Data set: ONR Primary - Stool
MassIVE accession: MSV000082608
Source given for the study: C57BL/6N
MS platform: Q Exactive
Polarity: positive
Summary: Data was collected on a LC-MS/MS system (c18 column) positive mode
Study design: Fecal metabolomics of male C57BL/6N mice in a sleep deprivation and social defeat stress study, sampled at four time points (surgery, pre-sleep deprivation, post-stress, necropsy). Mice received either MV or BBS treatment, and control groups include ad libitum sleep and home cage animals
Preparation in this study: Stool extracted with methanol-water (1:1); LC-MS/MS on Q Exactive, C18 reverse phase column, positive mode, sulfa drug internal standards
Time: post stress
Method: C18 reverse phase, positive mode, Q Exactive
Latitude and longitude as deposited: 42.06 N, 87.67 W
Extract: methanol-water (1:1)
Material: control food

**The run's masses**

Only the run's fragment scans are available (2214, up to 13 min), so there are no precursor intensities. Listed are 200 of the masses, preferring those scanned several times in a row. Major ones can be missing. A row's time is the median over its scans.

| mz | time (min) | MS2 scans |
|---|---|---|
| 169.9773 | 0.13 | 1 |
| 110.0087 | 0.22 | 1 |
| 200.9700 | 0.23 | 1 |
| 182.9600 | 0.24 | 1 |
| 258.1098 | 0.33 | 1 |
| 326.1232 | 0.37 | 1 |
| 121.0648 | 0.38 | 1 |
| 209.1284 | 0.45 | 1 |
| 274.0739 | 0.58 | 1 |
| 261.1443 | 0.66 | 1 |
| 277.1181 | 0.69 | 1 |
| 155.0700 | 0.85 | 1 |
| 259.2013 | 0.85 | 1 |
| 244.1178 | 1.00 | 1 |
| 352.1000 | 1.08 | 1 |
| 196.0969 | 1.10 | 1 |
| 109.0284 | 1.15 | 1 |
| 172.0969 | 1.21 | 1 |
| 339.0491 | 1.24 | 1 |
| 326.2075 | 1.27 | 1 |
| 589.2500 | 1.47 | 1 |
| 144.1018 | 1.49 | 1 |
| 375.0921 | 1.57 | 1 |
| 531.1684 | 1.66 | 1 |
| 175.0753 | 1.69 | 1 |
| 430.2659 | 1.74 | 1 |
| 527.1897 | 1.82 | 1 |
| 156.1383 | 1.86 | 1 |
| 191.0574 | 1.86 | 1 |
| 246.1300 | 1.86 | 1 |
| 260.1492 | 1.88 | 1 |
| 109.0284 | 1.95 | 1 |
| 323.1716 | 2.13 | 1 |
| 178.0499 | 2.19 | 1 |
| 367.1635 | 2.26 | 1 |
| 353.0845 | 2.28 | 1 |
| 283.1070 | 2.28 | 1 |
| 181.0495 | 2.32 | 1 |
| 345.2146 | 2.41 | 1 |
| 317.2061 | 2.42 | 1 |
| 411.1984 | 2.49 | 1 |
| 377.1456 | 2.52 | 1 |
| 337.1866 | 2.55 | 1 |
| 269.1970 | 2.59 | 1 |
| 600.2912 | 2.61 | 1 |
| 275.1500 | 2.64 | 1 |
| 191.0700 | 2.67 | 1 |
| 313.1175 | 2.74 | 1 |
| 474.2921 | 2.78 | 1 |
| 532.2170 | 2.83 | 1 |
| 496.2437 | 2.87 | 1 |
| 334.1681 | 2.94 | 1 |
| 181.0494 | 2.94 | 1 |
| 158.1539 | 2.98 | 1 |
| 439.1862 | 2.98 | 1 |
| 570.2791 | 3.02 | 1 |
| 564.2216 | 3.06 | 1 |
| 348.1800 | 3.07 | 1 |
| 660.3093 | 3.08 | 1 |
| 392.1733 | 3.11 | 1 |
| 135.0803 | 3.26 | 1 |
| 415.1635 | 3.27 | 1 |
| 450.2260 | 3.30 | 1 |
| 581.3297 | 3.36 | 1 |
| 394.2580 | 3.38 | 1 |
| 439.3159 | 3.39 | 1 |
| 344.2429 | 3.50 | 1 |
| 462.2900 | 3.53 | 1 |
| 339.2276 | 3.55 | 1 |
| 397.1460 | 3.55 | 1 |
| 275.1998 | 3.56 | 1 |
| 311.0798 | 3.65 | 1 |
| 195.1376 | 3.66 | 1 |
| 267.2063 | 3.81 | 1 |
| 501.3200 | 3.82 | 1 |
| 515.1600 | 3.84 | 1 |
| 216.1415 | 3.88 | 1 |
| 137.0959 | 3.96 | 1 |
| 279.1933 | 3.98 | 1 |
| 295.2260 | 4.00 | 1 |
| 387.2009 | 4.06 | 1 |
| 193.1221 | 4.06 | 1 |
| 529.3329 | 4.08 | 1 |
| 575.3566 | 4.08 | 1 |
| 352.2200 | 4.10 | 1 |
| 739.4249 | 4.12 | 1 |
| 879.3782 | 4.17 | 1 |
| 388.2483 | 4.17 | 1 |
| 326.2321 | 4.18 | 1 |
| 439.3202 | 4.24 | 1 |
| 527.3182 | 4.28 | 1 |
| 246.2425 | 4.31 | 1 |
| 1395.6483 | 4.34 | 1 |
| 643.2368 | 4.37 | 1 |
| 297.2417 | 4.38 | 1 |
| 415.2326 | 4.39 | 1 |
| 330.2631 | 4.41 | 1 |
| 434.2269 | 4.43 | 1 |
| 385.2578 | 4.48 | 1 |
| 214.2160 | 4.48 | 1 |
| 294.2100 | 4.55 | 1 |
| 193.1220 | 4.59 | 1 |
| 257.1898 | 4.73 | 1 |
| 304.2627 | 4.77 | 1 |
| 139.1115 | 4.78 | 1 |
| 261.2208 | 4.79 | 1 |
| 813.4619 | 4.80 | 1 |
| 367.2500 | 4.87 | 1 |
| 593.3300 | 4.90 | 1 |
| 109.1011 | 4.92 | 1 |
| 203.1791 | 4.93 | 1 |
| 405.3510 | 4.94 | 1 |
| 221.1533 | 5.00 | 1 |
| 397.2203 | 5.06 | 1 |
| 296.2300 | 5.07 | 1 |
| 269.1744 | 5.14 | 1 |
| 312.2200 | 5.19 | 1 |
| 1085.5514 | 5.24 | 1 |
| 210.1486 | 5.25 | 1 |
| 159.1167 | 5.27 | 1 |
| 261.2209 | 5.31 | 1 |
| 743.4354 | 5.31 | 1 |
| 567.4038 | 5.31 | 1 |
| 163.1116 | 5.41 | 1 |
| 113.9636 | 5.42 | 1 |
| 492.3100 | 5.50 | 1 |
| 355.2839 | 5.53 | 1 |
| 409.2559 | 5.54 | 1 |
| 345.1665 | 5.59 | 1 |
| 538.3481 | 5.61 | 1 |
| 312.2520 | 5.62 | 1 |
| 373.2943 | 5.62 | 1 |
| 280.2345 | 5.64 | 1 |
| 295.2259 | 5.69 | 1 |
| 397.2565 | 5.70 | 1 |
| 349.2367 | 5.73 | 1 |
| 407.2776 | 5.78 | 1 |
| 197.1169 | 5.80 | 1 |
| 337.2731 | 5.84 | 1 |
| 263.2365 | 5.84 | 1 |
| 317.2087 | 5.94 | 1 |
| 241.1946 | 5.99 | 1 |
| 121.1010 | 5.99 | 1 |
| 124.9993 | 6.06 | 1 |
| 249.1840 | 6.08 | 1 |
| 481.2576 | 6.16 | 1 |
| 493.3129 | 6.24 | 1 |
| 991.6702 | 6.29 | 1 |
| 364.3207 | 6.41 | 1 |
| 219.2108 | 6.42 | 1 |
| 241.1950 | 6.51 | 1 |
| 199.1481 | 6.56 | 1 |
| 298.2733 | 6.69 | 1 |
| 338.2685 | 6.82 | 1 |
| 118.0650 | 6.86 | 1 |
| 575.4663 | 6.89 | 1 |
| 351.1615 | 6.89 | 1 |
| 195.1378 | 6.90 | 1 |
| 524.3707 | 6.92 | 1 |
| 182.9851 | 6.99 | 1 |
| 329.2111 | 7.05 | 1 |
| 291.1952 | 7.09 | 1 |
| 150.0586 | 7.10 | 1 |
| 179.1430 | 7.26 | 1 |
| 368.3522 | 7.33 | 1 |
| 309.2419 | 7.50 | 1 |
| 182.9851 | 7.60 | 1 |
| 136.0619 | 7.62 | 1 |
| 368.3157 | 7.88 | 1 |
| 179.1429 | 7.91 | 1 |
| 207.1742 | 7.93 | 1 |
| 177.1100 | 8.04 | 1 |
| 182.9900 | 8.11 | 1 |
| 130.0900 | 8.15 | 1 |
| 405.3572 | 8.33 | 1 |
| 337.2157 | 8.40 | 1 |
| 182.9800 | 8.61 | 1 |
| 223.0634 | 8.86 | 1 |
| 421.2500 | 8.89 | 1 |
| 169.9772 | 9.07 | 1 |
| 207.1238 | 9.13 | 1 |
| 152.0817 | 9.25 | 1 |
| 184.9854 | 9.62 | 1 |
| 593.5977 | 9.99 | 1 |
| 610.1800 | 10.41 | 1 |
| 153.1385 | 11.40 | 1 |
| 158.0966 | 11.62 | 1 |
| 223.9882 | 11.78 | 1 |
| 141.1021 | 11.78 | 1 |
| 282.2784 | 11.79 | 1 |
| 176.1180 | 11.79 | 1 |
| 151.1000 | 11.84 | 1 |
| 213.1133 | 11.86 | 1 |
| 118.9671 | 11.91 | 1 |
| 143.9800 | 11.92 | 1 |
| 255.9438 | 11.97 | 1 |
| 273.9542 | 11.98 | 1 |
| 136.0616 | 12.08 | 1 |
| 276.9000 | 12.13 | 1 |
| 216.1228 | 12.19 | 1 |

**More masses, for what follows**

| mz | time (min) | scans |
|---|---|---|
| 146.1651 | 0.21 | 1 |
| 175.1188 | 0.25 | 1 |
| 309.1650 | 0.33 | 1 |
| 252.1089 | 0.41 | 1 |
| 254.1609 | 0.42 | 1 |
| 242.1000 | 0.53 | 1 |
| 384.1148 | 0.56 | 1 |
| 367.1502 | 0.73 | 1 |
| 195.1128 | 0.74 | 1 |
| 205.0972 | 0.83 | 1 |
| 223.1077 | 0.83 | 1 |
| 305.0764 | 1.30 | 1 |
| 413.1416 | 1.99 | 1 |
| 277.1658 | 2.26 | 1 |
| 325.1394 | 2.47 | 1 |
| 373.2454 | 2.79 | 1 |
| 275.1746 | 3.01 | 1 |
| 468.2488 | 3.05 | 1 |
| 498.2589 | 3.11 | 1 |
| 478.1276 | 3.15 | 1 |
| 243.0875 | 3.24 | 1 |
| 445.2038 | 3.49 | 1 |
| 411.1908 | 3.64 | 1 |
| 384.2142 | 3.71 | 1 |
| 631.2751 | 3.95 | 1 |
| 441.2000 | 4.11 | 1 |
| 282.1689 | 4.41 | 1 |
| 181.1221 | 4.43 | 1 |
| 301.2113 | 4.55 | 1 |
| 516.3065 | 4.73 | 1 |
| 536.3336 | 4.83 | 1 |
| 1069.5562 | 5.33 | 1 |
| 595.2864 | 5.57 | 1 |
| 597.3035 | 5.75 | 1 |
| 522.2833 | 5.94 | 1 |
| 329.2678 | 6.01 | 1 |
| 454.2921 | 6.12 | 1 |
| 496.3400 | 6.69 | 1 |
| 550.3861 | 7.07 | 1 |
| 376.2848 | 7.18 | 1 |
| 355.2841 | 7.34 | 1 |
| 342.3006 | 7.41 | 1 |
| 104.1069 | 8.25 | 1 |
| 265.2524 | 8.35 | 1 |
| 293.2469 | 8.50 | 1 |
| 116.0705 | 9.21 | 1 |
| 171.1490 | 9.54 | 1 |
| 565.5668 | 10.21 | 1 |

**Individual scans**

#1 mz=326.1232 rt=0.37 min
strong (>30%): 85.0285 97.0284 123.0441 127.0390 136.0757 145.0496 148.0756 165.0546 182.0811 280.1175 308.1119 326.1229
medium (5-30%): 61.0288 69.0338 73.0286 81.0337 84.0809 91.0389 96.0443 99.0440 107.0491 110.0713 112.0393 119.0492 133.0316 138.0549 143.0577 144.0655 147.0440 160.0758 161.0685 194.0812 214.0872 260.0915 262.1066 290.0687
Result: Likely N-Fructosyl tyrosine, O=C(O)C(Cc1ccc(O)cc1)NCC1(O)OC(CO)C(O)C1O or a close isomer (C15H21NO8, [M+H-H2O]+). Estimated probability 0.70.
Assigned peaks:
  326.1229 precursor
  308.1119 C15H18NO6+ (H2O lost)
  280.1175 C14H18NO5+ (CH2O2 lost)
  262.1066 C14H16NO4+ (CH2O2 + H2O lost)
  260.0915 C14H14NO4+
  194.0812 C10H12NO3+
  182.0811 C9H12NO3+
  165.0546 C9H9O3+
  160.0758 C10H10NO+
  148.0756 C9H10NO+
  147.0440 C9H7O2+
  145.0496 C6H9O4+
  144.0655 C6H10NO3+
  138.0549 C7H8NO2+
  136.0757 C8H10NO+
  127.0390 C6H7O3+
  123.0441 C7H7O2+
  119.0492 C8H7O+
  112.0393 C5H6NO2+
  107.0491 C7H7O+
  99.0440 C5H7O2+
  97.0284 C5H5O2+
  96.0443 C5H6NO+
  91.0389 C3H7O3+
  85.0285 C4H5O2+
  84.0809 C5H10N+
  81.0337 C5H5O+
  73.0286 C3H5O2+
  69.0338 C4H5O+
  61.0288 C2H5O2+
Possible structures for C15H21NO8 [M+H-H2O]+ (probability):
  N-Fructosyl tyrosine, O=C(O)C(Cc1ccc(O)cc1)NCC1(O)OC(CO)C(O)C1O 24%
  N-(1-deoxy-fructopyranos-1-yl)-tyrosine betaine, O=C(O)C(Cc1ccc(O)cc1)NCC1(O)OCC(O)C(O)C1O 12%
  O=C(O)C(Cc1ccc(O)cc1)NCC(=O)C(O)C(O)C(O)CO 8%
  O=C(O)C(Cc1ccc(O)cc1)NC1(CO)OC(CO)C(O)C1O 7%
  none of these 49%

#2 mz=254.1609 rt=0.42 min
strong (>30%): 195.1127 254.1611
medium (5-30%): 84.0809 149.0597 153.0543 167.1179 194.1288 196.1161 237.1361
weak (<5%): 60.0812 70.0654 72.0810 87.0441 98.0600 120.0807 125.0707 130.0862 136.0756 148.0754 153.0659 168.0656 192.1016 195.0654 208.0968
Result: Tentatively Verpacamide A, NC(N)=NCCCC1NC(=O)C2CCCN2C1=O or a related isomer (C11H19N5O2, [M+H]+). Estimated probability 0.56.
Assigned peaks:
  254.1611 precursor
  195.1127 C10H15N2O2+ (CH5N3 lost)
  194.1288 C10H16N3O+ (CH4N2O lost)
  167.1179 C9H15N2O+ (C2H5N3O lost)
  84.0809 C5H10N+
  70.0654 C4H8N+
  60.0812 C3H10N+

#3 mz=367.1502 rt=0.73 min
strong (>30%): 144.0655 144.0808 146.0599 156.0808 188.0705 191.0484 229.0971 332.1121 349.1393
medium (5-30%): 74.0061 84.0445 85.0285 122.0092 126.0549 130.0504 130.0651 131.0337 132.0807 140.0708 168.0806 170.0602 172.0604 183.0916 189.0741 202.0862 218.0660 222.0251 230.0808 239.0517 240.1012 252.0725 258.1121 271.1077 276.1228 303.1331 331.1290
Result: Likely 1-beta-D-Glucopyranosyl-L-tryptophan, NC(Cc1cn(C2OC(CO)C(O)C(O)C2O)c2ccccc12)C(=O)O or a close isomer (C17H22N2O7, [M+H]+). Estimated probability 0.83.
Assigned peaks:
  349.1393 C17H21N2O6+ (H2O lost)
  332.1121 C17H18NO6+ (H2O + NH3 lost)
  331.1290 C17H19N2O5+ (2 H2O lost)
  303.1331 C16H19N2O4+ (CH2O2 + H2O lost)
  276.1228 C15H18NO4+ (C2H5NO3 lost)
  271.1077 C15H15N2O3+
  258.1121 C15H16NO3+
  240.1012 C15H14NO2+
  230.0808 C13H12NO3+
  229.0971 C13H13N2O2+
  218.0660 C8H12NO6+
  202.0862 C12H12NO2+
  188.0705 C11H10NO2+
  183.0916 C12H11N2+
  172.0604 C7H10NO4+
  170.0602 C11H8NO+
  168.0806 C12H10N+
  156.0808 C11H10N+
  146.0599 C9H8NO+
  144.0808 C10H10N+
  144.0655 C6H10NO3+
  140.0708 C7H10NO2+
  132.0807 C9H10N+
  131.0337 C5H7O4+
  130.0651 C9H8N+
  130.0504 C5H8NO3+
  126.0549 C6H8NO2+
  122.0092 C2H4NO5+
  85.0285 C4H5O2+
  84.0445 C4H6NO+

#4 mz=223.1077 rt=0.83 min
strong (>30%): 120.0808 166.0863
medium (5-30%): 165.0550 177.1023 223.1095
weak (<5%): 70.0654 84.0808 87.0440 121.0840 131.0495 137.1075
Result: Neutral formula C11H14N2O3 ([M+H]+); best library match Glycyl-L-phenylalanine, SMILES NCC(=O)NC(Cc1ccccc1)C(=O)O.
Assigned peaks:
  223.1095 precursor
  177.1023 C10H13N2O+ (CH2O2 lost)
  166.0863 C9H12NO2+ (C2H3NO lost)
  165.0550 C9H9O3+ (C2H6N2 lost)
  131.0495 C9H7O+ (C2H8N2O2 lost)
  120.0808 C8H10N+ phenylalanine immonium

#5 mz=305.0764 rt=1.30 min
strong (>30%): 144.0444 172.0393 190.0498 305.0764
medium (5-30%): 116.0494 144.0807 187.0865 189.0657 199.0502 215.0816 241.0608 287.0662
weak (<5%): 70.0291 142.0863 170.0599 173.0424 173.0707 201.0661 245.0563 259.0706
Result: Tentatively 2-(2-oxo-1,2-dihydroquinoline-4-carboxamido)succinic acid, O=C(O)CC(NC(=O)c1cc(O)nc2ccccc12)C(=O)O or a related isomer (C14H12N2O6, [M+H]+). Estimated probability 0.51.
Assigned peaks:
  305.0764 precursor
  287.0662 C14H11N2O5+ (H2O lost)
  241.0608 C13H9N2O3+ (CH2O2 + H2O lost)
  215.0816 C12H11N2O2+ (C2H2O4 lost)
  201.0661 C11H9N2O2+
  199.0502 C11H7N2O2+
  190.0498 C10H8NO3+
  189.0657 C10H9N2O2+
  187.0865 C11H11N2O+
  172.0393 C10H6NO2+
  144.0807 C10H10N+
  144.0444 C9H6NO+
  116.0494 C8H6N+
Possible structures for C14H12N2O6 [M+H]+ (probability):
  2-(2-oxo-1,2-dihydroquinoline-4-carboxamido)succinic acid, O=C(O)CC(NC(=O)c1cc(O)nc2ccccc12)C(=O)O 30%
  none of these 70%

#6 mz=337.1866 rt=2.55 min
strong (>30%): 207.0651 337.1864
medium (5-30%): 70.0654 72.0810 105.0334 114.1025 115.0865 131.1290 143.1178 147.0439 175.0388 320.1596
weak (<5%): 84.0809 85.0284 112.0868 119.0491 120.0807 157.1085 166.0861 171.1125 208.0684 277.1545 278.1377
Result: Likely Sinapoylagmatine, COc1cc(C=CC(=O)NCCCCN=C(N)N)cc(OC)c1O or a close isomer (C16H24N4O4, [M+H]+). Estimated probability 0.90.
Assigned peaks:
  337.1864 precursor
  320.1596 C16H22N3O4+ (NH3 lost)
  207.0651 C11H11O4+
  175.0388 C10H7O3+
  147.0439 C9H7O2+
  143.1178 C7H15N2O+
  131.1290 C5H15N4+
  119.0491 C8H7O+
  115.0865 C5H11N2O+
  114.1025 C5H12N3+
  105.0334 C7H5O+
  72.0810 C4H10N+
  70.0654 C4H8N+
Possible structures for C16H24N4O4 [M+H]+ (probability):
  Sinapoylagmatine, COc1cc(C=CC(=O)NCCCCN=C(N)N)cc(OC)c1O 33%
  none of these 67%

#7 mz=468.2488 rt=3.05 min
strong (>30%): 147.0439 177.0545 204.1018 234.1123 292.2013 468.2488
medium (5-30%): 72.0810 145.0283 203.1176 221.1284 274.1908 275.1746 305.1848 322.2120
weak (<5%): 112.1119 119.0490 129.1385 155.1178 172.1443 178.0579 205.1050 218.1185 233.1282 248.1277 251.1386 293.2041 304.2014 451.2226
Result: Tentatively COc1cc(C=CC(=O)NCCCCN(CCCN)C(=O)C=Cc2ccc(O)cc2)ccc1O or a related isomer (C26H33N3O5, [M+H]+). Estimated probability 0.53.
Assigned peaks:
  468.2488 precursor
  322.2120 C17H28N3O3+
  305.1848 C17H25N2O3+
  304.2014 C17H26N3O2+
  292.2013 C16H26N3O2+
  275.1746 C16H23N2O2+
  274.1908 C16H24N3O+
  251.1386 C13H19N2O3+
  248.1277 C14H18NO3+
  234.1123 C13H16NO3+
  233.1282 C13H17N2O2+
  221.1284 C12H17N2O2+
  204.1018 C12H14NO2+
  203.1176 C12H15N2O+
  177.0545 C10H9O3+
  147.0439 C9H7O2+
  145.0283 C9H5O2+
  72.0810 C4H10N+
Possible structures for C26H33N3O5 [M+H]+ (probability):
  COc1cc(C=CC(=O)NCCCCN(CCCN)C(=O)C=Cc2ccc(O)cc2)ccc1O 12%
  COc1cc(C=CC(=O)NCCCCNCCCNC(=O)C=Cc2ccc(O)cc2)ccc1O 11%
  COc1cc(C=CC(=O)N(CCCCN)CCCNC(=O)C=Cc2ccc(O)cc2)ccc1O 10%
  COc1cc(C=CC(=O)NCCCNCCCCNC(=O)C=Cc2ccc(O)cc2)ccc1O 5%
  none of these 62%

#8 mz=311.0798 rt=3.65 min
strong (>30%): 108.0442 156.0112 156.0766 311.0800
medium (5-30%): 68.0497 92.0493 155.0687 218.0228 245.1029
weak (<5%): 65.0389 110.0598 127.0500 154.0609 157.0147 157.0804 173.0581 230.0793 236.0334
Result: Sulfadimethoxine, C12H14N4O4S, [M+H]+, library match (level 2). SMILES COc1cc(NS(=O)(=O)c2ccc(N)cc2)nc(OC)n1 The spectrum does not separate it from Sulfadoxine (COc1ncnc(NS(=O)(=O)c2ccc(N)cc2)c1OC).
Assigned peaks:
  311.0800 precursor
  245.1029 C12H13N4O2+ (H2O2S lost)
  218.0228 C6H8N3O4S+ (C6H7N lost)
  156.0766 C6H10N3O2+
  156.0112 C6H6NO2S+
  154.0609 C6H8N3O2+
  127.0500 C5H7N2O2+
  110.0598 C6H8NO+
  108.0442 C6H6NO+
  92.0493 C6H6N+
  65.0389 C5H5+

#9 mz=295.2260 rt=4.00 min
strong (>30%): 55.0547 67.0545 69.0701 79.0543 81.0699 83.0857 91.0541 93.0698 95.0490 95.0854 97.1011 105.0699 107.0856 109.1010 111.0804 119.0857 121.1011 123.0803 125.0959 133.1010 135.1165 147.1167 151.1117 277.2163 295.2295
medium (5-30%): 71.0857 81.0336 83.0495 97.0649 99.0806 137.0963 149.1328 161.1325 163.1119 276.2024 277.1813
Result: [M+H]+ of FA 18:3;O, C18H30O3; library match, given at the level the spectrum supports.
Assigned peaks:
  295.2295 precursor
  277.2163 C18H29O2+ (H2O lost)
  163.1119 C11H15O+
  161.1325 C12H17+
  151.1117 C10H15O+
  149.1328 C11H17+
  147.1167 C11H15+
  137.0963 C9H13O+
  135.1165 C10H15+
  133.1010 C10H13+
  125.0959 C8H13O+
  123.0803 C8H11O+
  121.1011 C9H13+
  119.0857 C9H11+
  109.1010 C8H13+
  107.0856 C8H11+
  105.0699 C8H9+
  99.0806 C6H11O+
  97.1011 C7H13+
  97.0649 C6H9O+
  95.0854 C7H11+
  95.0490 C6H7O+
  93.0698 C7H9+
  91.0541 C7H7+
  83.0857 C6H11+
  83.0495 C5H7O+
  81.0699 C6H9+
  81.0336 C5H5O+
  79.0543 C6H7+
  71.0857 C5H11+
  69.0701 C5H9+
  67.0545 C5H7+
  55.0547 C4H7+

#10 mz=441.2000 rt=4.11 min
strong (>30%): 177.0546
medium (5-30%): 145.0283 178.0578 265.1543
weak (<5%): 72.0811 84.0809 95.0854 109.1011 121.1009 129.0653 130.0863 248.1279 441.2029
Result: Tentative: Diferuloyl putrescine (C24H28N2O6, [M+H]+), COc1cc(C=CC(=O)NCCCCNC(=O)C=Cc2ccc(O)c(OC)c2)ccc1O, or a close isomer.
Assigned peaks:
  441.2029 precursor
  265.1543 C14H21N2O3+
  248.1279 C14H18NO3+
  177.0546 C10H9O3+
  145.0283 C9H5O2+

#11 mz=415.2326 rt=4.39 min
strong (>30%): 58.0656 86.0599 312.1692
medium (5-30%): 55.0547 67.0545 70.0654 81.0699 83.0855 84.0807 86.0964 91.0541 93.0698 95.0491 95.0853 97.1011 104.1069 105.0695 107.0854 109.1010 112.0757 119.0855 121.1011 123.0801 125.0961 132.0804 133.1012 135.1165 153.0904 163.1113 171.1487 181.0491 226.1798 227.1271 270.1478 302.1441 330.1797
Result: Tentatively Tentoxin, CC(C)CC1NC(=O)C(C)N(C)C(=O)CNC(=O)C(=Cc2ccccc2)N(C)C1=O or a related isomer (C22H30N4O4, [M+H]+). Estimated probability 0.57.
Assigned peaks:
  330.1797 C18H24N3O3+ (C4H7NO lost)
  312.1692 C18H22N3O2+
  270.1478 C17H20NO2+
  227.1271 C12H19O4+
  226.1798 C13H24NO2+
  181.0491 C9H9O4+
  171.1487 C9H19N2O+
  163.1113 C11H15O+
  153.0904 C9H13O2+
  135.1165 C10H15+
  133.1012 C10H13+
  132.0804 C9H10N+
  125.0961 C8H13O+
  123.0801 C8H11O+
  121.1011 C9H13+
  119.0855 C9H11+
  112.0757 C6H10NO+
  109.1010 C8H13+
  107.0854 C8H11+
  105.0695 C8H9+
  104.1069 C5H14NO+
  97.1011 C7H13+
  95.0853 C7H11+
  95.0491 C6H7O+
  93.0698 C7H9+
  91.0541 C7H7+
  86.0964 C5H12N+
  86.0599 C4H8NO+
  84.0807 C5H10N+
  83.0855 C6H11+
  81.0699 C6H9+
  70.0654 C4H8N+
  67.0545 C5H7+
  58.0656 C3H8N+
  55.0547 C4H7+

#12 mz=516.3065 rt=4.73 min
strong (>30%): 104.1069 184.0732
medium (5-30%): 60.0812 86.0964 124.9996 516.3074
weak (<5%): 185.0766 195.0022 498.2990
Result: Lipid: LPC 18:4 (C26H46NO7P, [M+H]+).
Assigned peaks:
  516.3074 precursor
  184.0732 C5H15NO4P+
  124.9996 C2H6O4P+
  104.1069 C5H14NO+
  86.0964 C5H12N+
  60.0812 C3H10N+

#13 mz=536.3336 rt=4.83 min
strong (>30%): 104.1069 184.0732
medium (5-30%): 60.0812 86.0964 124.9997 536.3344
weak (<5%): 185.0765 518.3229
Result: Tentatively the lipid LPC 18:2;O (C26H50NO8P, [M+H]+). Estimated probability 0.95.
Assigned peaks:
  536.3344 precursor
  518.3229 C26H49NO7P+ (H2O lost)
  184.0732 C5H15NO4P+
  124.9997 C2H6O4P+
  104.1069 C5H14NO+
  86.0964 C5H12N+
  60.0812 C3H10N+

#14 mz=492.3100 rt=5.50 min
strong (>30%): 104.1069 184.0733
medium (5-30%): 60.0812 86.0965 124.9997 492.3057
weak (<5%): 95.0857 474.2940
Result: Lipid: LPC 16:2 (C24H46NO7P, [M+H]+). Double-bond position and branching are not determined.
Assigned peaks:
  492.3057 precursor
  184.0733 C5H15NO4P+
  124.9997 C2H6O4P+
  104.1069 C5H14NO+
  86.0965 C5H12N+
  60.0812 C3H10N+

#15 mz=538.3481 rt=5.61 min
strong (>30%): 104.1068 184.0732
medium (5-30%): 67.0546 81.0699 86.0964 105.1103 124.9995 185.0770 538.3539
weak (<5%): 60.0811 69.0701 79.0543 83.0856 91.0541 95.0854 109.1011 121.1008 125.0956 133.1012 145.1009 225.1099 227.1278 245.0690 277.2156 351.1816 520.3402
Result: Likely the lipid LPC 18:1;O (C26H52NO8P, [M+H]+). Estimated probability 0.88.
Assigned peaks:
  538.3539 precursor
  184.0732 C5H15NO4P+
  124.9995 C2H6O4P+
  104.1068 C5H14NO+
  86.0964 C5H12N+
  81.0699 C6H9+
  67.0546 C5H7+

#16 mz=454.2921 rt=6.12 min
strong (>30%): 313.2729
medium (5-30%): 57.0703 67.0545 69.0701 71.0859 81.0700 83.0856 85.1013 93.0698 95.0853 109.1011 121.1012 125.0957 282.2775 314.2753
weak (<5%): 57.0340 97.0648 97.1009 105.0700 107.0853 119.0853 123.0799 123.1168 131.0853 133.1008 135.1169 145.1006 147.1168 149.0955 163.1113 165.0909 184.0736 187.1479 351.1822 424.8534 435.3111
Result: Fragments are those of a lysophosphatidylethanolamine. Mass fits LPE 16:0, C21H44NO7P, as [M+H]+.
Assigned peaks:
  313.2729 C19H37O3+
  135.1169 C10H15+
  125.0957 C8H13O+
  121.1012 C9H13+
  109.1011 C8H13+
  95.0853 C7H11+
  93.0698 C7H9+
  85.1013 C6H13+
  83.0856 C6H11+
  81.0700 C6H9+
  71.0859 C5H11+
  69.0701 C5H9+
  67.0545 C5H7+
  57.0703 C4H9+

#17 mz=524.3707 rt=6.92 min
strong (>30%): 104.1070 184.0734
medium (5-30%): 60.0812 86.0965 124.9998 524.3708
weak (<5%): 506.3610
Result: [M+H]+ of LPC 18:0, C26H54NO7P (rule-based lipid annotation).
Assigned peaks:
  524.3708 precursor
  506.3610 C26H53NO6P+ (H2O lost)
  184.0734 C5H15NO4P+
  124.9998 C2H6O4P+
  104.1070 C5H14NO+
  86.0965 C5H12N+
  60.0812 C3H10N+

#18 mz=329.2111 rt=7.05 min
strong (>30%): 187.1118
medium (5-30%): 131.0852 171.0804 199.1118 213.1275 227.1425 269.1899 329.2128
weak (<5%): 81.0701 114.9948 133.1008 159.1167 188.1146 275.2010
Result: Tentatively methyl 7-oxodehydroabietate, COC(=O)C1(C)CCCC2(C)c3ccc(C(C)C)cc3C(=O)CC12 or a related isomer (C21H28O3, [M+H]+). Estimated probability 0.50.
Assigned peaks:
  329.2128 precursor
  269.1899 C19H25O+ (C2H4O2 lost)
  227.1425 C16H19O+
  213.1275 C15H17O+
  199.1118 C14H15O+
  187.1118 C13H15O+
  171.0804 C12H11O+
  131.0852 C10H11+
Possible structures for C21H28O3 [M+H]+ (probability):
  methyl 7-oxodehydroabietate, COC(=O)C1(C)CCCC2(C)c3ccc(C(C)C)cc3C(=O)CC12 36%
  COC(=O)C1(C)CCCC2(C)c3cc(O)c(C(C)C)cc3C=CC12 6%
  C=C(C)c1cc(O)cc2c1CCC1C(C)(C(=O)OC)CCCC21C 5%
  none of these 53%

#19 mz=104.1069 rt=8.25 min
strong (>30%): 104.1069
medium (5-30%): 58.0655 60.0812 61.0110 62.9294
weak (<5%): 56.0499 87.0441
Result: Likely Choline, C[N+](C)(C)CCO (C5H14NO, [M]+). Estimated probability 0.89.
Assigned peaks:
  104.1069 precursor
  60.0812 C3H10N+ protonated trimethylamine
  58.0655 C3H8N+ dimethyliminium
  56.0499 C3H6N+
Possible structures for C5H14NO [M]+ (probability):
  Choline, C[N+](C)(C)CCO 89%
  none of these 11%

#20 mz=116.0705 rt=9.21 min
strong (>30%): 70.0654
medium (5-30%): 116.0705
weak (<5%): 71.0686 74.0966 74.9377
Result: Likely Proline, O=C(O)C1CCCN1 (C5H9NO2, [M+H]+). Estimated probability 0.79.
Assigned peaks:
  116.0705 precursor
  70.0654 C4H8N+ pyrrolinium (proline/pyrrolidine immonium)
Possible structures for C5H9NO2 [M+H]+ (probability):
  Proline, O=C(O)C1CCCN1 79%
  2-(prop-1-enylamino)acetic acid, CC=CNCC(=O)O 3%
  none of these 18%

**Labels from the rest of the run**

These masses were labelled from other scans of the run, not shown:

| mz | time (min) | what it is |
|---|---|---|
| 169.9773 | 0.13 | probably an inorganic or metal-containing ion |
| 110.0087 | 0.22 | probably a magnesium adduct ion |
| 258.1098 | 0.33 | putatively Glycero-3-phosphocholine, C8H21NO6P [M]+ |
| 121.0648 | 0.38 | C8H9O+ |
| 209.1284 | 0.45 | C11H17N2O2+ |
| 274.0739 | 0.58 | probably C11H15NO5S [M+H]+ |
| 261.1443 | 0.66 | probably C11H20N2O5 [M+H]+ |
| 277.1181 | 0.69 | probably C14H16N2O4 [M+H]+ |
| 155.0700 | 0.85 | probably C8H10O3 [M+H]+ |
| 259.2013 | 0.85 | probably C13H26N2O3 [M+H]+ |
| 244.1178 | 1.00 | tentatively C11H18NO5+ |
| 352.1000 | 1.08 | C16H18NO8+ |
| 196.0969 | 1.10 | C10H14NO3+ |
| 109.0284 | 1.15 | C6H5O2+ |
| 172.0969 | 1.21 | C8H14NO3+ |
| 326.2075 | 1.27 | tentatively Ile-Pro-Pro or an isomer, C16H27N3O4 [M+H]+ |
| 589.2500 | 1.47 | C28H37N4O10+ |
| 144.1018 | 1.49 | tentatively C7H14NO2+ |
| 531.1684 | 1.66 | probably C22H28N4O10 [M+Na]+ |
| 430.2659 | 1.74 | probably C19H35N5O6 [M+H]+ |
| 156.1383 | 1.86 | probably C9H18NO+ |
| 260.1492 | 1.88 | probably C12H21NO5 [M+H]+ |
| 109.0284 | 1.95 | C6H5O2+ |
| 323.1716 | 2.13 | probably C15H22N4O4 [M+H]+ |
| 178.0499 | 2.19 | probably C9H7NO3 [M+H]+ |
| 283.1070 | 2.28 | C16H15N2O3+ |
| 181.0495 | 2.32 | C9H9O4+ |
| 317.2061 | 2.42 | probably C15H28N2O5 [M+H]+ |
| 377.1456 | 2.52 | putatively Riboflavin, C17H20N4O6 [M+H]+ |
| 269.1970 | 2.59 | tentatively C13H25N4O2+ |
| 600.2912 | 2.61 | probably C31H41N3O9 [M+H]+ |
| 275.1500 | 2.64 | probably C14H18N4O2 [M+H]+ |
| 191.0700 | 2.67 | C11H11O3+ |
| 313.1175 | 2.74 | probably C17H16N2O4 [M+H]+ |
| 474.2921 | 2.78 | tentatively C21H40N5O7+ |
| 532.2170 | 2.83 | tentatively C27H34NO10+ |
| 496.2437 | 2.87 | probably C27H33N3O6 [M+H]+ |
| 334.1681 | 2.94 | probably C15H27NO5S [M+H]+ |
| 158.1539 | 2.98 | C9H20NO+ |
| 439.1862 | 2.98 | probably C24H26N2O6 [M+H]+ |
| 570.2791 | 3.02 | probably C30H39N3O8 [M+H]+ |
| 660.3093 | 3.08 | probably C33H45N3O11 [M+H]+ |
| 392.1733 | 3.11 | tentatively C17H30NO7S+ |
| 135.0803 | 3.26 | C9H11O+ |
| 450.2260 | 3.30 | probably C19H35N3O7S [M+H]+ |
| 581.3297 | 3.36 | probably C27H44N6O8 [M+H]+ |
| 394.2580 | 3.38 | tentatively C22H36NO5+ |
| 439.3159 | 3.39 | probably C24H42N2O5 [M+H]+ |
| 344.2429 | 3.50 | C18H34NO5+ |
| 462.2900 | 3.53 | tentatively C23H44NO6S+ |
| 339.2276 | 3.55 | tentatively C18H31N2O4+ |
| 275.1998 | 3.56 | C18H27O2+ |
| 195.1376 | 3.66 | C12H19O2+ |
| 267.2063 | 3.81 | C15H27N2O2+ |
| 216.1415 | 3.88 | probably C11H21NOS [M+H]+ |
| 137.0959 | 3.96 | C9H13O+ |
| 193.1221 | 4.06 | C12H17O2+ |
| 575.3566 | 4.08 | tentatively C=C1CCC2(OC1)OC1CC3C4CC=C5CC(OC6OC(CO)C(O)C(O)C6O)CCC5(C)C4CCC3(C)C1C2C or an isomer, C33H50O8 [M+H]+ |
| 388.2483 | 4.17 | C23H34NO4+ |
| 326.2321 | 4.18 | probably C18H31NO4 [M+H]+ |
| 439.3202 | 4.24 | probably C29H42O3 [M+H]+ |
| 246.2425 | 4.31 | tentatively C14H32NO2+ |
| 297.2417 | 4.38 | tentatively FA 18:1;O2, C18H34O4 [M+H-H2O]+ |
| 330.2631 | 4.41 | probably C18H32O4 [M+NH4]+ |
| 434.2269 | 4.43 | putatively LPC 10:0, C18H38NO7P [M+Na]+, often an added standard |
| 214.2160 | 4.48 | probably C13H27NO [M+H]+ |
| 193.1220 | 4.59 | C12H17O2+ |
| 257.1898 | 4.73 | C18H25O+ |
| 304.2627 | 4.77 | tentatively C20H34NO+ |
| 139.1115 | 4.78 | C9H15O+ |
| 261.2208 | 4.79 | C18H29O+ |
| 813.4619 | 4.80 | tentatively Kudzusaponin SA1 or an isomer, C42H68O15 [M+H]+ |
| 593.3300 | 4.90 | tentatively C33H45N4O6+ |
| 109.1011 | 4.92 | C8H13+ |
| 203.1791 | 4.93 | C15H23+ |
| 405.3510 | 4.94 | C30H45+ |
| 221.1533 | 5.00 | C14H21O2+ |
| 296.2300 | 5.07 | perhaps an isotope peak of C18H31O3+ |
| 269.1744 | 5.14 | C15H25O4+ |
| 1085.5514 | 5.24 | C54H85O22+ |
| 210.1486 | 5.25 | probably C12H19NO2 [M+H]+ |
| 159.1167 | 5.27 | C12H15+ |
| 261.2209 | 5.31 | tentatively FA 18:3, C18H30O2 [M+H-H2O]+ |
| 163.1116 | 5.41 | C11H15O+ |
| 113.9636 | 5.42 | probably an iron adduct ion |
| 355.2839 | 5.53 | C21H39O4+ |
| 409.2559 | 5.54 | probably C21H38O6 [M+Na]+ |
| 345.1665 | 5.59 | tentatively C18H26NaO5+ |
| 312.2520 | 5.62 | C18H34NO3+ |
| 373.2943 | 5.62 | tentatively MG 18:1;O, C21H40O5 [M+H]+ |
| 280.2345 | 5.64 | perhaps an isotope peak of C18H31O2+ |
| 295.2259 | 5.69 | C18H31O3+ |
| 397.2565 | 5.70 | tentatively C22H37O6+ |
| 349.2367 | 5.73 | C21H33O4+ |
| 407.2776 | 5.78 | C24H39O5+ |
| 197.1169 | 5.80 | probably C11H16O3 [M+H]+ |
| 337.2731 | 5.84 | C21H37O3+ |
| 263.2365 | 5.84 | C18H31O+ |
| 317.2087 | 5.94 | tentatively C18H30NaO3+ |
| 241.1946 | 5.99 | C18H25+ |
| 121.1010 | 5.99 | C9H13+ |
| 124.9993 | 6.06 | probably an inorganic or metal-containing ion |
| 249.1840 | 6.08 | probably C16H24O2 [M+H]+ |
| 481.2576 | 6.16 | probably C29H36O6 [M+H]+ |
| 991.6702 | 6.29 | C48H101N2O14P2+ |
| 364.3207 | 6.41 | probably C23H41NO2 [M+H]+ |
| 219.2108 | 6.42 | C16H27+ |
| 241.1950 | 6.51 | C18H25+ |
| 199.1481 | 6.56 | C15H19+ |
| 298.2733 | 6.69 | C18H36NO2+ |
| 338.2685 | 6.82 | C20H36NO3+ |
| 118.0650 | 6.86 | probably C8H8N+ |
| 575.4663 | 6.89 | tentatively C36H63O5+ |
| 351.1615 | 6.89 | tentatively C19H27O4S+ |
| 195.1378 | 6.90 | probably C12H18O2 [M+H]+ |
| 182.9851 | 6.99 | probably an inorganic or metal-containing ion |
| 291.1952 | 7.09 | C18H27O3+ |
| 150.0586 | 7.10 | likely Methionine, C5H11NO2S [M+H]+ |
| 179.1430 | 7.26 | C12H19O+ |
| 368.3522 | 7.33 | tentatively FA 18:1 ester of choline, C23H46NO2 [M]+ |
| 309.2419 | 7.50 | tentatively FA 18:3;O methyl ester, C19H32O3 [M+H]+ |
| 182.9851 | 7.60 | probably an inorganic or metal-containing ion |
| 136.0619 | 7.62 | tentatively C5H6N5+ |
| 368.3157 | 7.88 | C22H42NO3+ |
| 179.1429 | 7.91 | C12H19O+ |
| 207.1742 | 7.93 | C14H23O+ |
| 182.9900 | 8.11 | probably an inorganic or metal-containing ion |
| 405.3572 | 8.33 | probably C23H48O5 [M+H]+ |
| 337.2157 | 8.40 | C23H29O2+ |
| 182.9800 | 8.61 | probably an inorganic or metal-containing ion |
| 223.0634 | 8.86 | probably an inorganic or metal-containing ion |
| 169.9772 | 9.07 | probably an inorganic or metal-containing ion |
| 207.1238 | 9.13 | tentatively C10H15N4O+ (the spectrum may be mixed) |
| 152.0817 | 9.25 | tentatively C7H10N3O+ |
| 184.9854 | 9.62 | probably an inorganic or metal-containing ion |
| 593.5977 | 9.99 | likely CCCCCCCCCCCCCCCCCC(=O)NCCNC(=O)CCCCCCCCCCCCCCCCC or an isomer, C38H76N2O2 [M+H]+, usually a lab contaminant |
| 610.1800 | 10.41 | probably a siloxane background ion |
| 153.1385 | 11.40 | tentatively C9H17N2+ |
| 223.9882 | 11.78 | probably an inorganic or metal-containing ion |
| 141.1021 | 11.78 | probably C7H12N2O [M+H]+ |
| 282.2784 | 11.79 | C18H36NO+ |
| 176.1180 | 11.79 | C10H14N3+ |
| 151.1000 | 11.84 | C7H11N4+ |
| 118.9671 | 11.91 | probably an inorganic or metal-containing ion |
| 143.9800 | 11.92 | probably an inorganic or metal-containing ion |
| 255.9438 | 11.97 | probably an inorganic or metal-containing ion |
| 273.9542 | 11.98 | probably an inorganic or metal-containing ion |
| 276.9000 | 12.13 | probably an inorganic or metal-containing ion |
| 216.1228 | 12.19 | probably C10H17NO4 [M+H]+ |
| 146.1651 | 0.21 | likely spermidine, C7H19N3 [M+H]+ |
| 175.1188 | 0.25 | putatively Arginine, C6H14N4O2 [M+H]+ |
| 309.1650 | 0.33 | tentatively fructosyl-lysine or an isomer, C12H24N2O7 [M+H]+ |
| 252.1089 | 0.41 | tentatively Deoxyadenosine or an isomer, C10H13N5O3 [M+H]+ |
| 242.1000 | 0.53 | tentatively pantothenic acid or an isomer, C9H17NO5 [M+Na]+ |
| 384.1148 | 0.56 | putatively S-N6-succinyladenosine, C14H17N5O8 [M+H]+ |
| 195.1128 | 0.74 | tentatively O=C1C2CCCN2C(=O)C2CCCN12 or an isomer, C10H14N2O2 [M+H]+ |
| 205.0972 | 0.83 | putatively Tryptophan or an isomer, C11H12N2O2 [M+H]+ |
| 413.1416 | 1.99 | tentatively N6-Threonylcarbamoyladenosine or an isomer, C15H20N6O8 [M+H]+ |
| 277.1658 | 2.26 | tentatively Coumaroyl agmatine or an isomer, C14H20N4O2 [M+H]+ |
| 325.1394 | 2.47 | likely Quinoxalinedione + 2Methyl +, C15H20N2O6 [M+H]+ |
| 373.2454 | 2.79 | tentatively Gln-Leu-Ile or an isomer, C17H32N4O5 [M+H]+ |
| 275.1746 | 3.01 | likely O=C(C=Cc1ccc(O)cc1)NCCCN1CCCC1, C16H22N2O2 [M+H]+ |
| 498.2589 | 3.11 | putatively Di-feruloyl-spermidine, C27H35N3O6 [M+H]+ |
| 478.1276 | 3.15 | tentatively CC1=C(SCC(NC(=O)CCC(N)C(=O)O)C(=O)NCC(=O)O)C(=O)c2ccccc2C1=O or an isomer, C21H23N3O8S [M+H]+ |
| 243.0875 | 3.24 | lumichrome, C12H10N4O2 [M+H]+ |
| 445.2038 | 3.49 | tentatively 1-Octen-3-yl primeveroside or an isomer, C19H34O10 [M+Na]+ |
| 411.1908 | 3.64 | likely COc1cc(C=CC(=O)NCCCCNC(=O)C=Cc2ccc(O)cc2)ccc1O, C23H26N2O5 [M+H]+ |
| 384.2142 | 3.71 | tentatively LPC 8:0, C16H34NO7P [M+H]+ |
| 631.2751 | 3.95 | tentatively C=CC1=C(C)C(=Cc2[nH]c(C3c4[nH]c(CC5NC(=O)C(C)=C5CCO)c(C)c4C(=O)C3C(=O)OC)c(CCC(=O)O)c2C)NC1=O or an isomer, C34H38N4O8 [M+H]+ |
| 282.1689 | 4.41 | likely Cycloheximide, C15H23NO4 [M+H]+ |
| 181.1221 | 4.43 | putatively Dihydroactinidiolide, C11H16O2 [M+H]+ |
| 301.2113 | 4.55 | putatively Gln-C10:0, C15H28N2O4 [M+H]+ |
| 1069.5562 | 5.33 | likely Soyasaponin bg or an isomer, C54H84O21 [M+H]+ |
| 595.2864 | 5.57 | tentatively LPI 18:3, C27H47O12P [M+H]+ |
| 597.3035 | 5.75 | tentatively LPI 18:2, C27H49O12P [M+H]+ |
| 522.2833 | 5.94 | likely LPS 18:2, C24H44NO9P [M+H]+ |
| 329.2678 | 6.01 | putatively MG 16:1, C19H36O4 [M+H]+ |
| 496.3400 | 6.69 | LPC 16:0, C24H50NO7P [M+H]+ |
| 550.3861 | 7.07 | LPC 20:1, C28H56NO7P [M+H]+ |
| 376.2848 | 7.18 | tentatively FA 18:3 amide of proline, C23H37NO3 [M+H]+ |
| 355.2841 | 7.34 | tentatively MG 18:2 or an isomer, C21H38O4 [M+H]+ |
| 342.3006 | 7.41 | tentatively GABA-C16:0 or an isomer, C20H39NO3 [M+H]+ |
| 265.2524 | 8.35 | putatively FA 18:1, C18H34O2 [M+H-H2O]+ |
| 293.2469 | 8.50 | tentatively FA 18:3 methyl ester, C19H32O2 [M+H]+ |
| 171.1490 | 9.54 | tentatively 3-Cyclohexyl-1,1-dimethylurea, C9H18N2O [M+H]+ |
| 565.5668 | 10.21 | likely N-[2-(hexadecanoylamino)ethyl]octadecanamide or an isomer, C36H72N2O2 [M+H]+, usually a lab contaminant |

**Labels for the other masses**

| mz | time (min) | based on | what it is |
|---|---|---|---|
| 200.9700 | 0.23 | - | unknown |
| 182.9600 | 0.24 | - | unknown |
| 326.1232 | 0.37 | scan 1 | likely N-Fructosyl tyrosine or an isomer, C15H21NO8 [M+H-H2O]+ |
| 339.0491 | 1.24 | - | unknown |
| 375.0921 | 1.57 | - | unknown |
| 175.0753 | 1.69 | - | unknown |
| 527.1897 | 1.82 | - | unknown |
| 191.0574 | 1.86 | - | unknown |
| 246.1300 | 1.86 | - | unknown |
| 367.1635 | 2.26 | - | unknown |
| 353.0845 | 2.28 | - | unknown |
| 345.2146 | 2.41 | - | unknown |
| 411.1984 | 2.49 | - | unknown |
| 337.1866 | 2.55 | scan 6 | likely Sinapoylagmatine or an isomer, C16H24N4O4 [M+H]+ |
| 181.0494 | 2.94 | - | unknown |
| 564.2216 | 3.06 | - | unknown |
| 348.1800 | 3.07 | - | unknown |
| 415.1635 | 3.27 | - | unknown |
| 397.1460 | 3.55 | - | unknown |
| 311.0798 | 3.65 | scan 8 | putatively Sulfadimethoxine or an isomer, C12H14N4O4S [M+H]+, often an added standard |
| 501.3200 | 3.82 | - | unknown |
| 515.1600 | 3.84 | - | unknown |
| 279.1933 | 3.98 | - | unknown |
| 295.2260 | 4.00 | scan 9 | putatively FA 18:3;O, C18H30O3 [M+H]+ |
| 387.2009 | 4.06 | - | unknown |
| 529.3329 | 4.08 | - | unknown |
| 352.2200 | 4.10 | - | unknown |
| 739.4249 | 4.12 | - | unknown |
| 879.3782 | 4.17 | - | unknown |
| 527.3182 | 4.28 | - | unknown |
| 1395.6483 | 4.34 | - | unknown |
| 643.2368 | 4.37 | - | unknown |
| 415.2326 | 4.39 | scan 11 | tentatively Tentoxin or an isomer, C22H30N4O4 [M+H]+ |
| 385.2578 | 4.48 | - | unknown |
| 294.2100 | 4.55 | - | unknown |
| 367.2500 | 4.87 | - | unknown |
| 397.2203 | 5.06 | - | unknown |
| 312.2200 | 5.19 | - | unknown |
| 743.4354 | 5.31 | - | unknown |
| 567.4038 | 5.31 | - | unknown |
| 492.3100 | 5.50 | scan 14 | LPC 16:2, C24H46NO7P [M+H]+ |
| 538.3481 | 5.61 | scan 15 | likely LPC 18:1;O, C26H52NO8P [M+H]+ |
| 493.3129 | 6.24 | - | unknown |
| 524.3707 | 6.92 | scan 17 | LPC 18:0, C26H54NO7P [M+H]+ |
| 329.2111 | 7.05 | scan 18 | tentatively methyl 7-oxodehydroabietate or an isomer, C21H28O3 [M+H]+ |
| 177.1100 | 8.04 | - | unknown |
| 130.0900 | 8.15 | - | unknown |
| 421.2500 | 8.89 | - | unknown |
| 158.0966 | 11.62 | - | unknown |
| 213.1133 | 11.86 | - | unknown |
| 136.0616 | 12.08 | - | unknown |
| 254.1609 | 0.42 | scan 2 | tentatively Verpacamide A or an isomer, C11H19N5O2 [M+H]+ |
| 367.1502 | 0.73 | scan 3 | likely 1-beta-D-Glucopyranosyl-L-tryptophan or an isomer, C17H22N2O7 [M+H]+ |
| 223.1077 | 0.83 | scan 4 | putatively Glycyl-L-phenylalanine, C11H14N2O3 [M+H]+ |
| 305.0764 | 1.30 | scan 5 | tentatively 2-(2-oxo-1,2-dihydroquinoline-4-carboxamido)succinic acid or an isomer, C14H12N2O6 [M+H]+ |
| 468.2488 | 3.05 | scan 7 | tentatively COc1cc(C=CC(=O)NCCCCN(CCCN)C(=O)C=Cc2ccc(O)cc2)ccc1O or an isomer, C26H33N3O5 [M+H]+ |
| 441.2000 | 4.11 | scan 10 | tentatively Diferuloyl putrescine or an isomer, C24H28N2O6 [M+H]+ |
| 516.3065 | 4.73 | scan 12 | LPC 18:4, C26H46NO7P [M+H]+ |
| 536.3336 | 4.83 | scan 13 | tentatively LPC 18:2;O, C26H50NO8P [M+H]+ |
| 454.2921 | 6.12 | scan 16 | LPE 16:0, C21H44NO7P [M+H]+ |
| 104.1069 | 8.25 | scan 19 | likely Choline, C5H14NO [M]+ |
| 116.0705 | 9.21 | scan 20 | likely Proline, C5H9NO2 [M+H]+ |

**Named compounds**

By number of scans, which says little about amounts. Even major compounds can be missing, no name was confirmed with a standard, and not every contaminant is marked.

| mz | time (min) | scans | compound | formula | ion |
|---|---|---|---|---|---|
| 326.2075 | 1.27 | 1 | tentatively Ile-Pro-Pro or an isomer | C16H27N3O4 | [M+H]+ |
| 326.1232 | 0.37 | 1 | likely N-Fructosyl tyrosine or an isomer | C15H21NO8 | [M+H-H2O]+ |
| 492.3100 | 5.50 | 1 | LPC 16:2 | C24H46NO7P | [M+H]+ |
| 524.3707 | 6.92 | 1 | LPC 18:0 | C26H54NO7P | [M+H]+ |
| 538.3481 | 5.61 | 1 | likely LPC 18:1;O | C26H52NO8P | [M+H]+ |
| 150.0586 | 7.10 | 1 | likely Methionine | C5H11NO2S | [M+H]+ |
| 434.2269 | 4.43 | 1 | putatively LPC 10:0, often an added standard | C18H38NO7P | [M+Na]+ |
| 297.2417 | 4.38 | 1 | tentatively FA 18:1;O2 | C18H34O4 | [M+H-H2O]+ |
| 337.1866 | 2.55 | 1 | likely Sinapoylagmatine or an isomer | C16H24N4O4 | [M+H]+ |
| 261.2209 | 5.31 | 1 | tentatively FA 18:3 | C18H30O2 | [M+H-H2O]+ |
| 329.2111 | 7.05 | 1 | tentatively methyl 7-oxodehydroabietate or an isomer | C21H28O3 | [M+H]+ |
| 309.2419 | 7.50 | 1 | tentatively FA 18:3;O methyl ester | C19H32O3 | [M+H]+ |
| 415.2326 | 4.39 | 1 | tentatively Tentoxin or an isomer | C22H30N4O4 | [M+H]+ |
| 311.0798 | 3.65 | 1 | putatively Sulfadimethoxine or an isomer, often an added standard | C12H14N4O4S | [M+H]+ |
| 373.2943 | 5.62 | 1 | tentatively MG 18:1;O | C21H40O5 | [M+H]+ |
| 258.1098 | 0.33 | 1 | putatively Glycero-3-phosphocholine | C8H21NO6P | [M]+ |
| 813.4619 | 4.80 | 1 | tentatively Kudzusaponin SA1 or an isomer | C42H68O15 | [M+H]+ |
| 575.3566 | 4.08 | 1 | tentatively C=C1CCC2(OC1)OC1CC3C4CC=C5CC(OC6OC(CO)C(O)C(O)C6O)CCC5(C)C4CCC3(C)C1C2C or an isomer | C33H50O8 | [M+H]+ |
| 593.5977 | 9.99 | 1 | likely CCCCCCCCCCCCCCCCCC(=O)NCCNC(=O)CCCCCCCCCCCCCCCCC or an isomer, usually a lab contaminant | C38H76N2O2 | [M+H]+ |
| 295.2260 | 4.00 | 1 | putatively FA 18:3;O | C18H30O3 | [M+H]+ |
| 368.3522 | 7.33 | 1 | tentatively FA 18:1 ester of choline | C23H46NO2 | [M]+ |
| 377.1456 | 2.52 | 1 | putatively Riboflavin | C17H20N4O6 | [M+H]+ |
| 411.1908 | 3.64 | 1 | likely COc1cc(C=CC(=O)NCCCCNC(=O)C=Cc2ccc(O)cc2)ccc1O | C23H26N2O5 | [M+H]+ |
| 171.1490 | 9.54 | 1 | tentatively 3-Cyclohexyl-1,1-dimethylurea | C9H18N2O | [M+H]+ |
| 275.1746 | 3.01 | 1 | likely O=C(C=Cc1ccc(O)cc1)NCCCN1CCCC1 | C16H22N2O2 | [M+H]+ |
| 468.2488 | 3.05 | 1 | tentatively COc1cc(C=CC(=O)NCCCCN(CCCN)C(=O)C=Cc2ccc(O)cc2)ccc1O or an isomer | C26H33N3O5 | [M+H]+ |
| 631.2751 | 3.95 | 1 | tentatively C=CC1=C(C)C(=Cc2[nH]c(C3c4[nH]c(CC5NC(=O)C(C)=C5CCO)c(C)c4C(=O)C3C(=O)OC)c(CCC(=O)O)c2C)NC1=O or an isomer | C34H38N4O8 | [M+H]+ |
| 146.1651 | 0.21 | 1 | likely spermidine | C7H19N3 | [M+H]+ |
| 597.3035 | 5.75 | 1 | tentatively LPI 18:2 | C27H49O12P | [M+H]+ |
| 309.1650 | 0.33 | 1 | tentatively fructosyl-lysine or an isomer | C12H24N2O7 | [M+H]+ |
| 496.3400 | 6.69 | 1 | LPC 16:0 | C24H50NO7P | [M+H]+ |
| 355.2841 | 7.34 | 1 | tentatively MG 18:2 or an isomer | C21H38O4 | [M+H]+ |
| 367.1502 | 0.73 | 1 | likely 1-beta-D-Glucopyranosyl-L-tryptophan or an isomer | C17H22N2O7 | [M+H]+ |
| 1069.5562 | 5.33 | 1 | likely Soyasaponin bg or an isomer | C54H84O21 | [M+H]+ |
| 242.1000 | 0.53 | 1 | tentatively pantothenic acid or an isomer | C9H17NO5 | [M+Na]+ |
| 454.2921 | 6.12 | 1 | LPE 16:0 | C21H44NO7P | [M+H]+ |
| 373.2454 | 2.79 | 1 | tentatively Gln-Leu-Ile or an isomer | C17H32N4O5 | [M+H]+ |
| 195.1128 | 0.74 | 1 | tentatively O=C1C2CCCN2C(=O)C2CCCN12 or an isomer | C10H14N2O2 | [M+H]+ |
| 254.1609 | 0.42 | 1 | tentatively Verpacamide A or an isomer | C11H19N5O2 | [M+H]+ |
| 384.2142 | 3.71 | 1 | tentatively LPC 8:0 | C16H34NO7P | [M+H]+ |
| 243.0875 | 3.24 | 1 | lumichrome | C12H10N4O2 | [M+H]+ |
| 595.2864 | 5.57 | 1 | tentatively LPI 18:3 | C27H47O12P | [M+H]+ |
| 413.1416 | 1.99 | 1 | tentatively N6-Threonylcarbamoyladenosine or an isomer | C15H20N6O8 | [M+H]+ |
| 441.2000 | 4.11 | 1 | tentatively Diferuloyl putrescine or an isomer | C24H28N2O6 | [M+H]+ |
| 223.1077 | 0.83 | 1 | putatively Glycyl-L-phenylalanine | C11H14N2O3 | [M+H]+ |
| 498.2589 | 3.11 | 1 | putatively Di-feruloyl-spermidine | C27H35N3O6 | [M+H]+ |
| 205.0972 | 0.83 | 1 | putatively Tryptophan or an isomer | C11H12N2O2 | [M+H]+ |
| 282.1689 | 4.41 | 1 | likely Cycloheximide | C15H23NO4 | [M+H]+ |
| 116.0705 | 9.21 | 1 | likely Proline | C5H9NO2 | [M+H]+ |
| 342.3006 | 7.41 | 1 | tentatively GABA-C16:0 or an isomer | C20H39NO3 | [M+H]+ |
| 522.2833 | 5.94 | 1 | likely LPS 18:2 | C24H44NO9P | [M+H]+ |
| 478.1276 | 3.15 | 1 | tentatively CC1=C(SCC(NC(=O)CCC(N)C(=O)O)C(=O)NCC(=O)O)C(=O)c2ccccc2C1=O or an isomer | C21H23N3O8S | [M+H]+ |
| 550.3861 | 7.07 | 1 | LPC 20:1 | C28H56NO7P | [M+H]+ |
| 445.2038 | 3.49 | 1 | tentatively 1-Octen-3-yl primeveroside or an isomer | C19H34O10 | [M+Na]+ |
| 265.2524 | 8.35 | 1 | putatively FA 18:1 | C18H34O2 | [M+H-H2O]+ |
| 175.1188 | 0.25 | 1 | putatively Arginine | C6H14N4O2 | [M+H]+ |
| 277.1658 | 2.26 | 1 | tentatively Coumaroyl agmatine or an isomer | C14H20N4O2 | [M+H]+ |
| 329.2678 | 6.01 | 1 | putatively MG 16:1 | C19H36O4 | [M+H]+ |
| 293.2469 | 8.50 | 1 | tentatively FA 18:3 methyl ester | C19H32O2 | [M+H]+ |
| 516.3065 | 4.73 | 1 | LPC 18:4 | C26H46NO7P | [M+H]+ |
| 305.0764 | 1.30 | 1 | tentatively 2-(2-oxo-1,2-dihydroquinoline-4-carboxamido)succinic acid or an isomer | C14H12N2O6 | [M+H]+ |
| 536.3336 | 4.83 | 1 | tentatively LPC 18:2;O | C26H50NO8P | [M+H]+ |
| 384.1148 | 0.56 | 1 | putatively S-N6-succinyladenosine | C14H17N5O8 | [M+H]+ |
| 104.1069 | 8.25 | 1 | likely Choline | C5H14NO | [M]+ |
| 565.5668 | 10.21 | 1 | likely N-[2-(hexadecanoylamino)ethyl]octadecanamide or an isomer, usually a lab contaminant | C36H72N2O2 | [M+H]+ |
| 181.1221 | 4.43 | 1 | putatively Dihydroactinidiolide | C11H16O2 | [M+H]+ |
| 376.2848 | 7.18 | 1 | tentatively FA 18:3 amide of proline | C23H37NO3 | [M+H]+ |
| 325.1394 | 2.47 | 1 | likely Quinoxalinedione + 2Methyl + | C15H20N2O6 | [M+H]+ |
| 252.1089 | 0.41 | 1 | tentatively Deoxyadenosine or an isomer | C10H13N5O3 | [M+H]+ |
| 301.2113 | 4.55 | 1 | putatively Gln-C10:0 | C15H28N2O4 | [M+H]+ |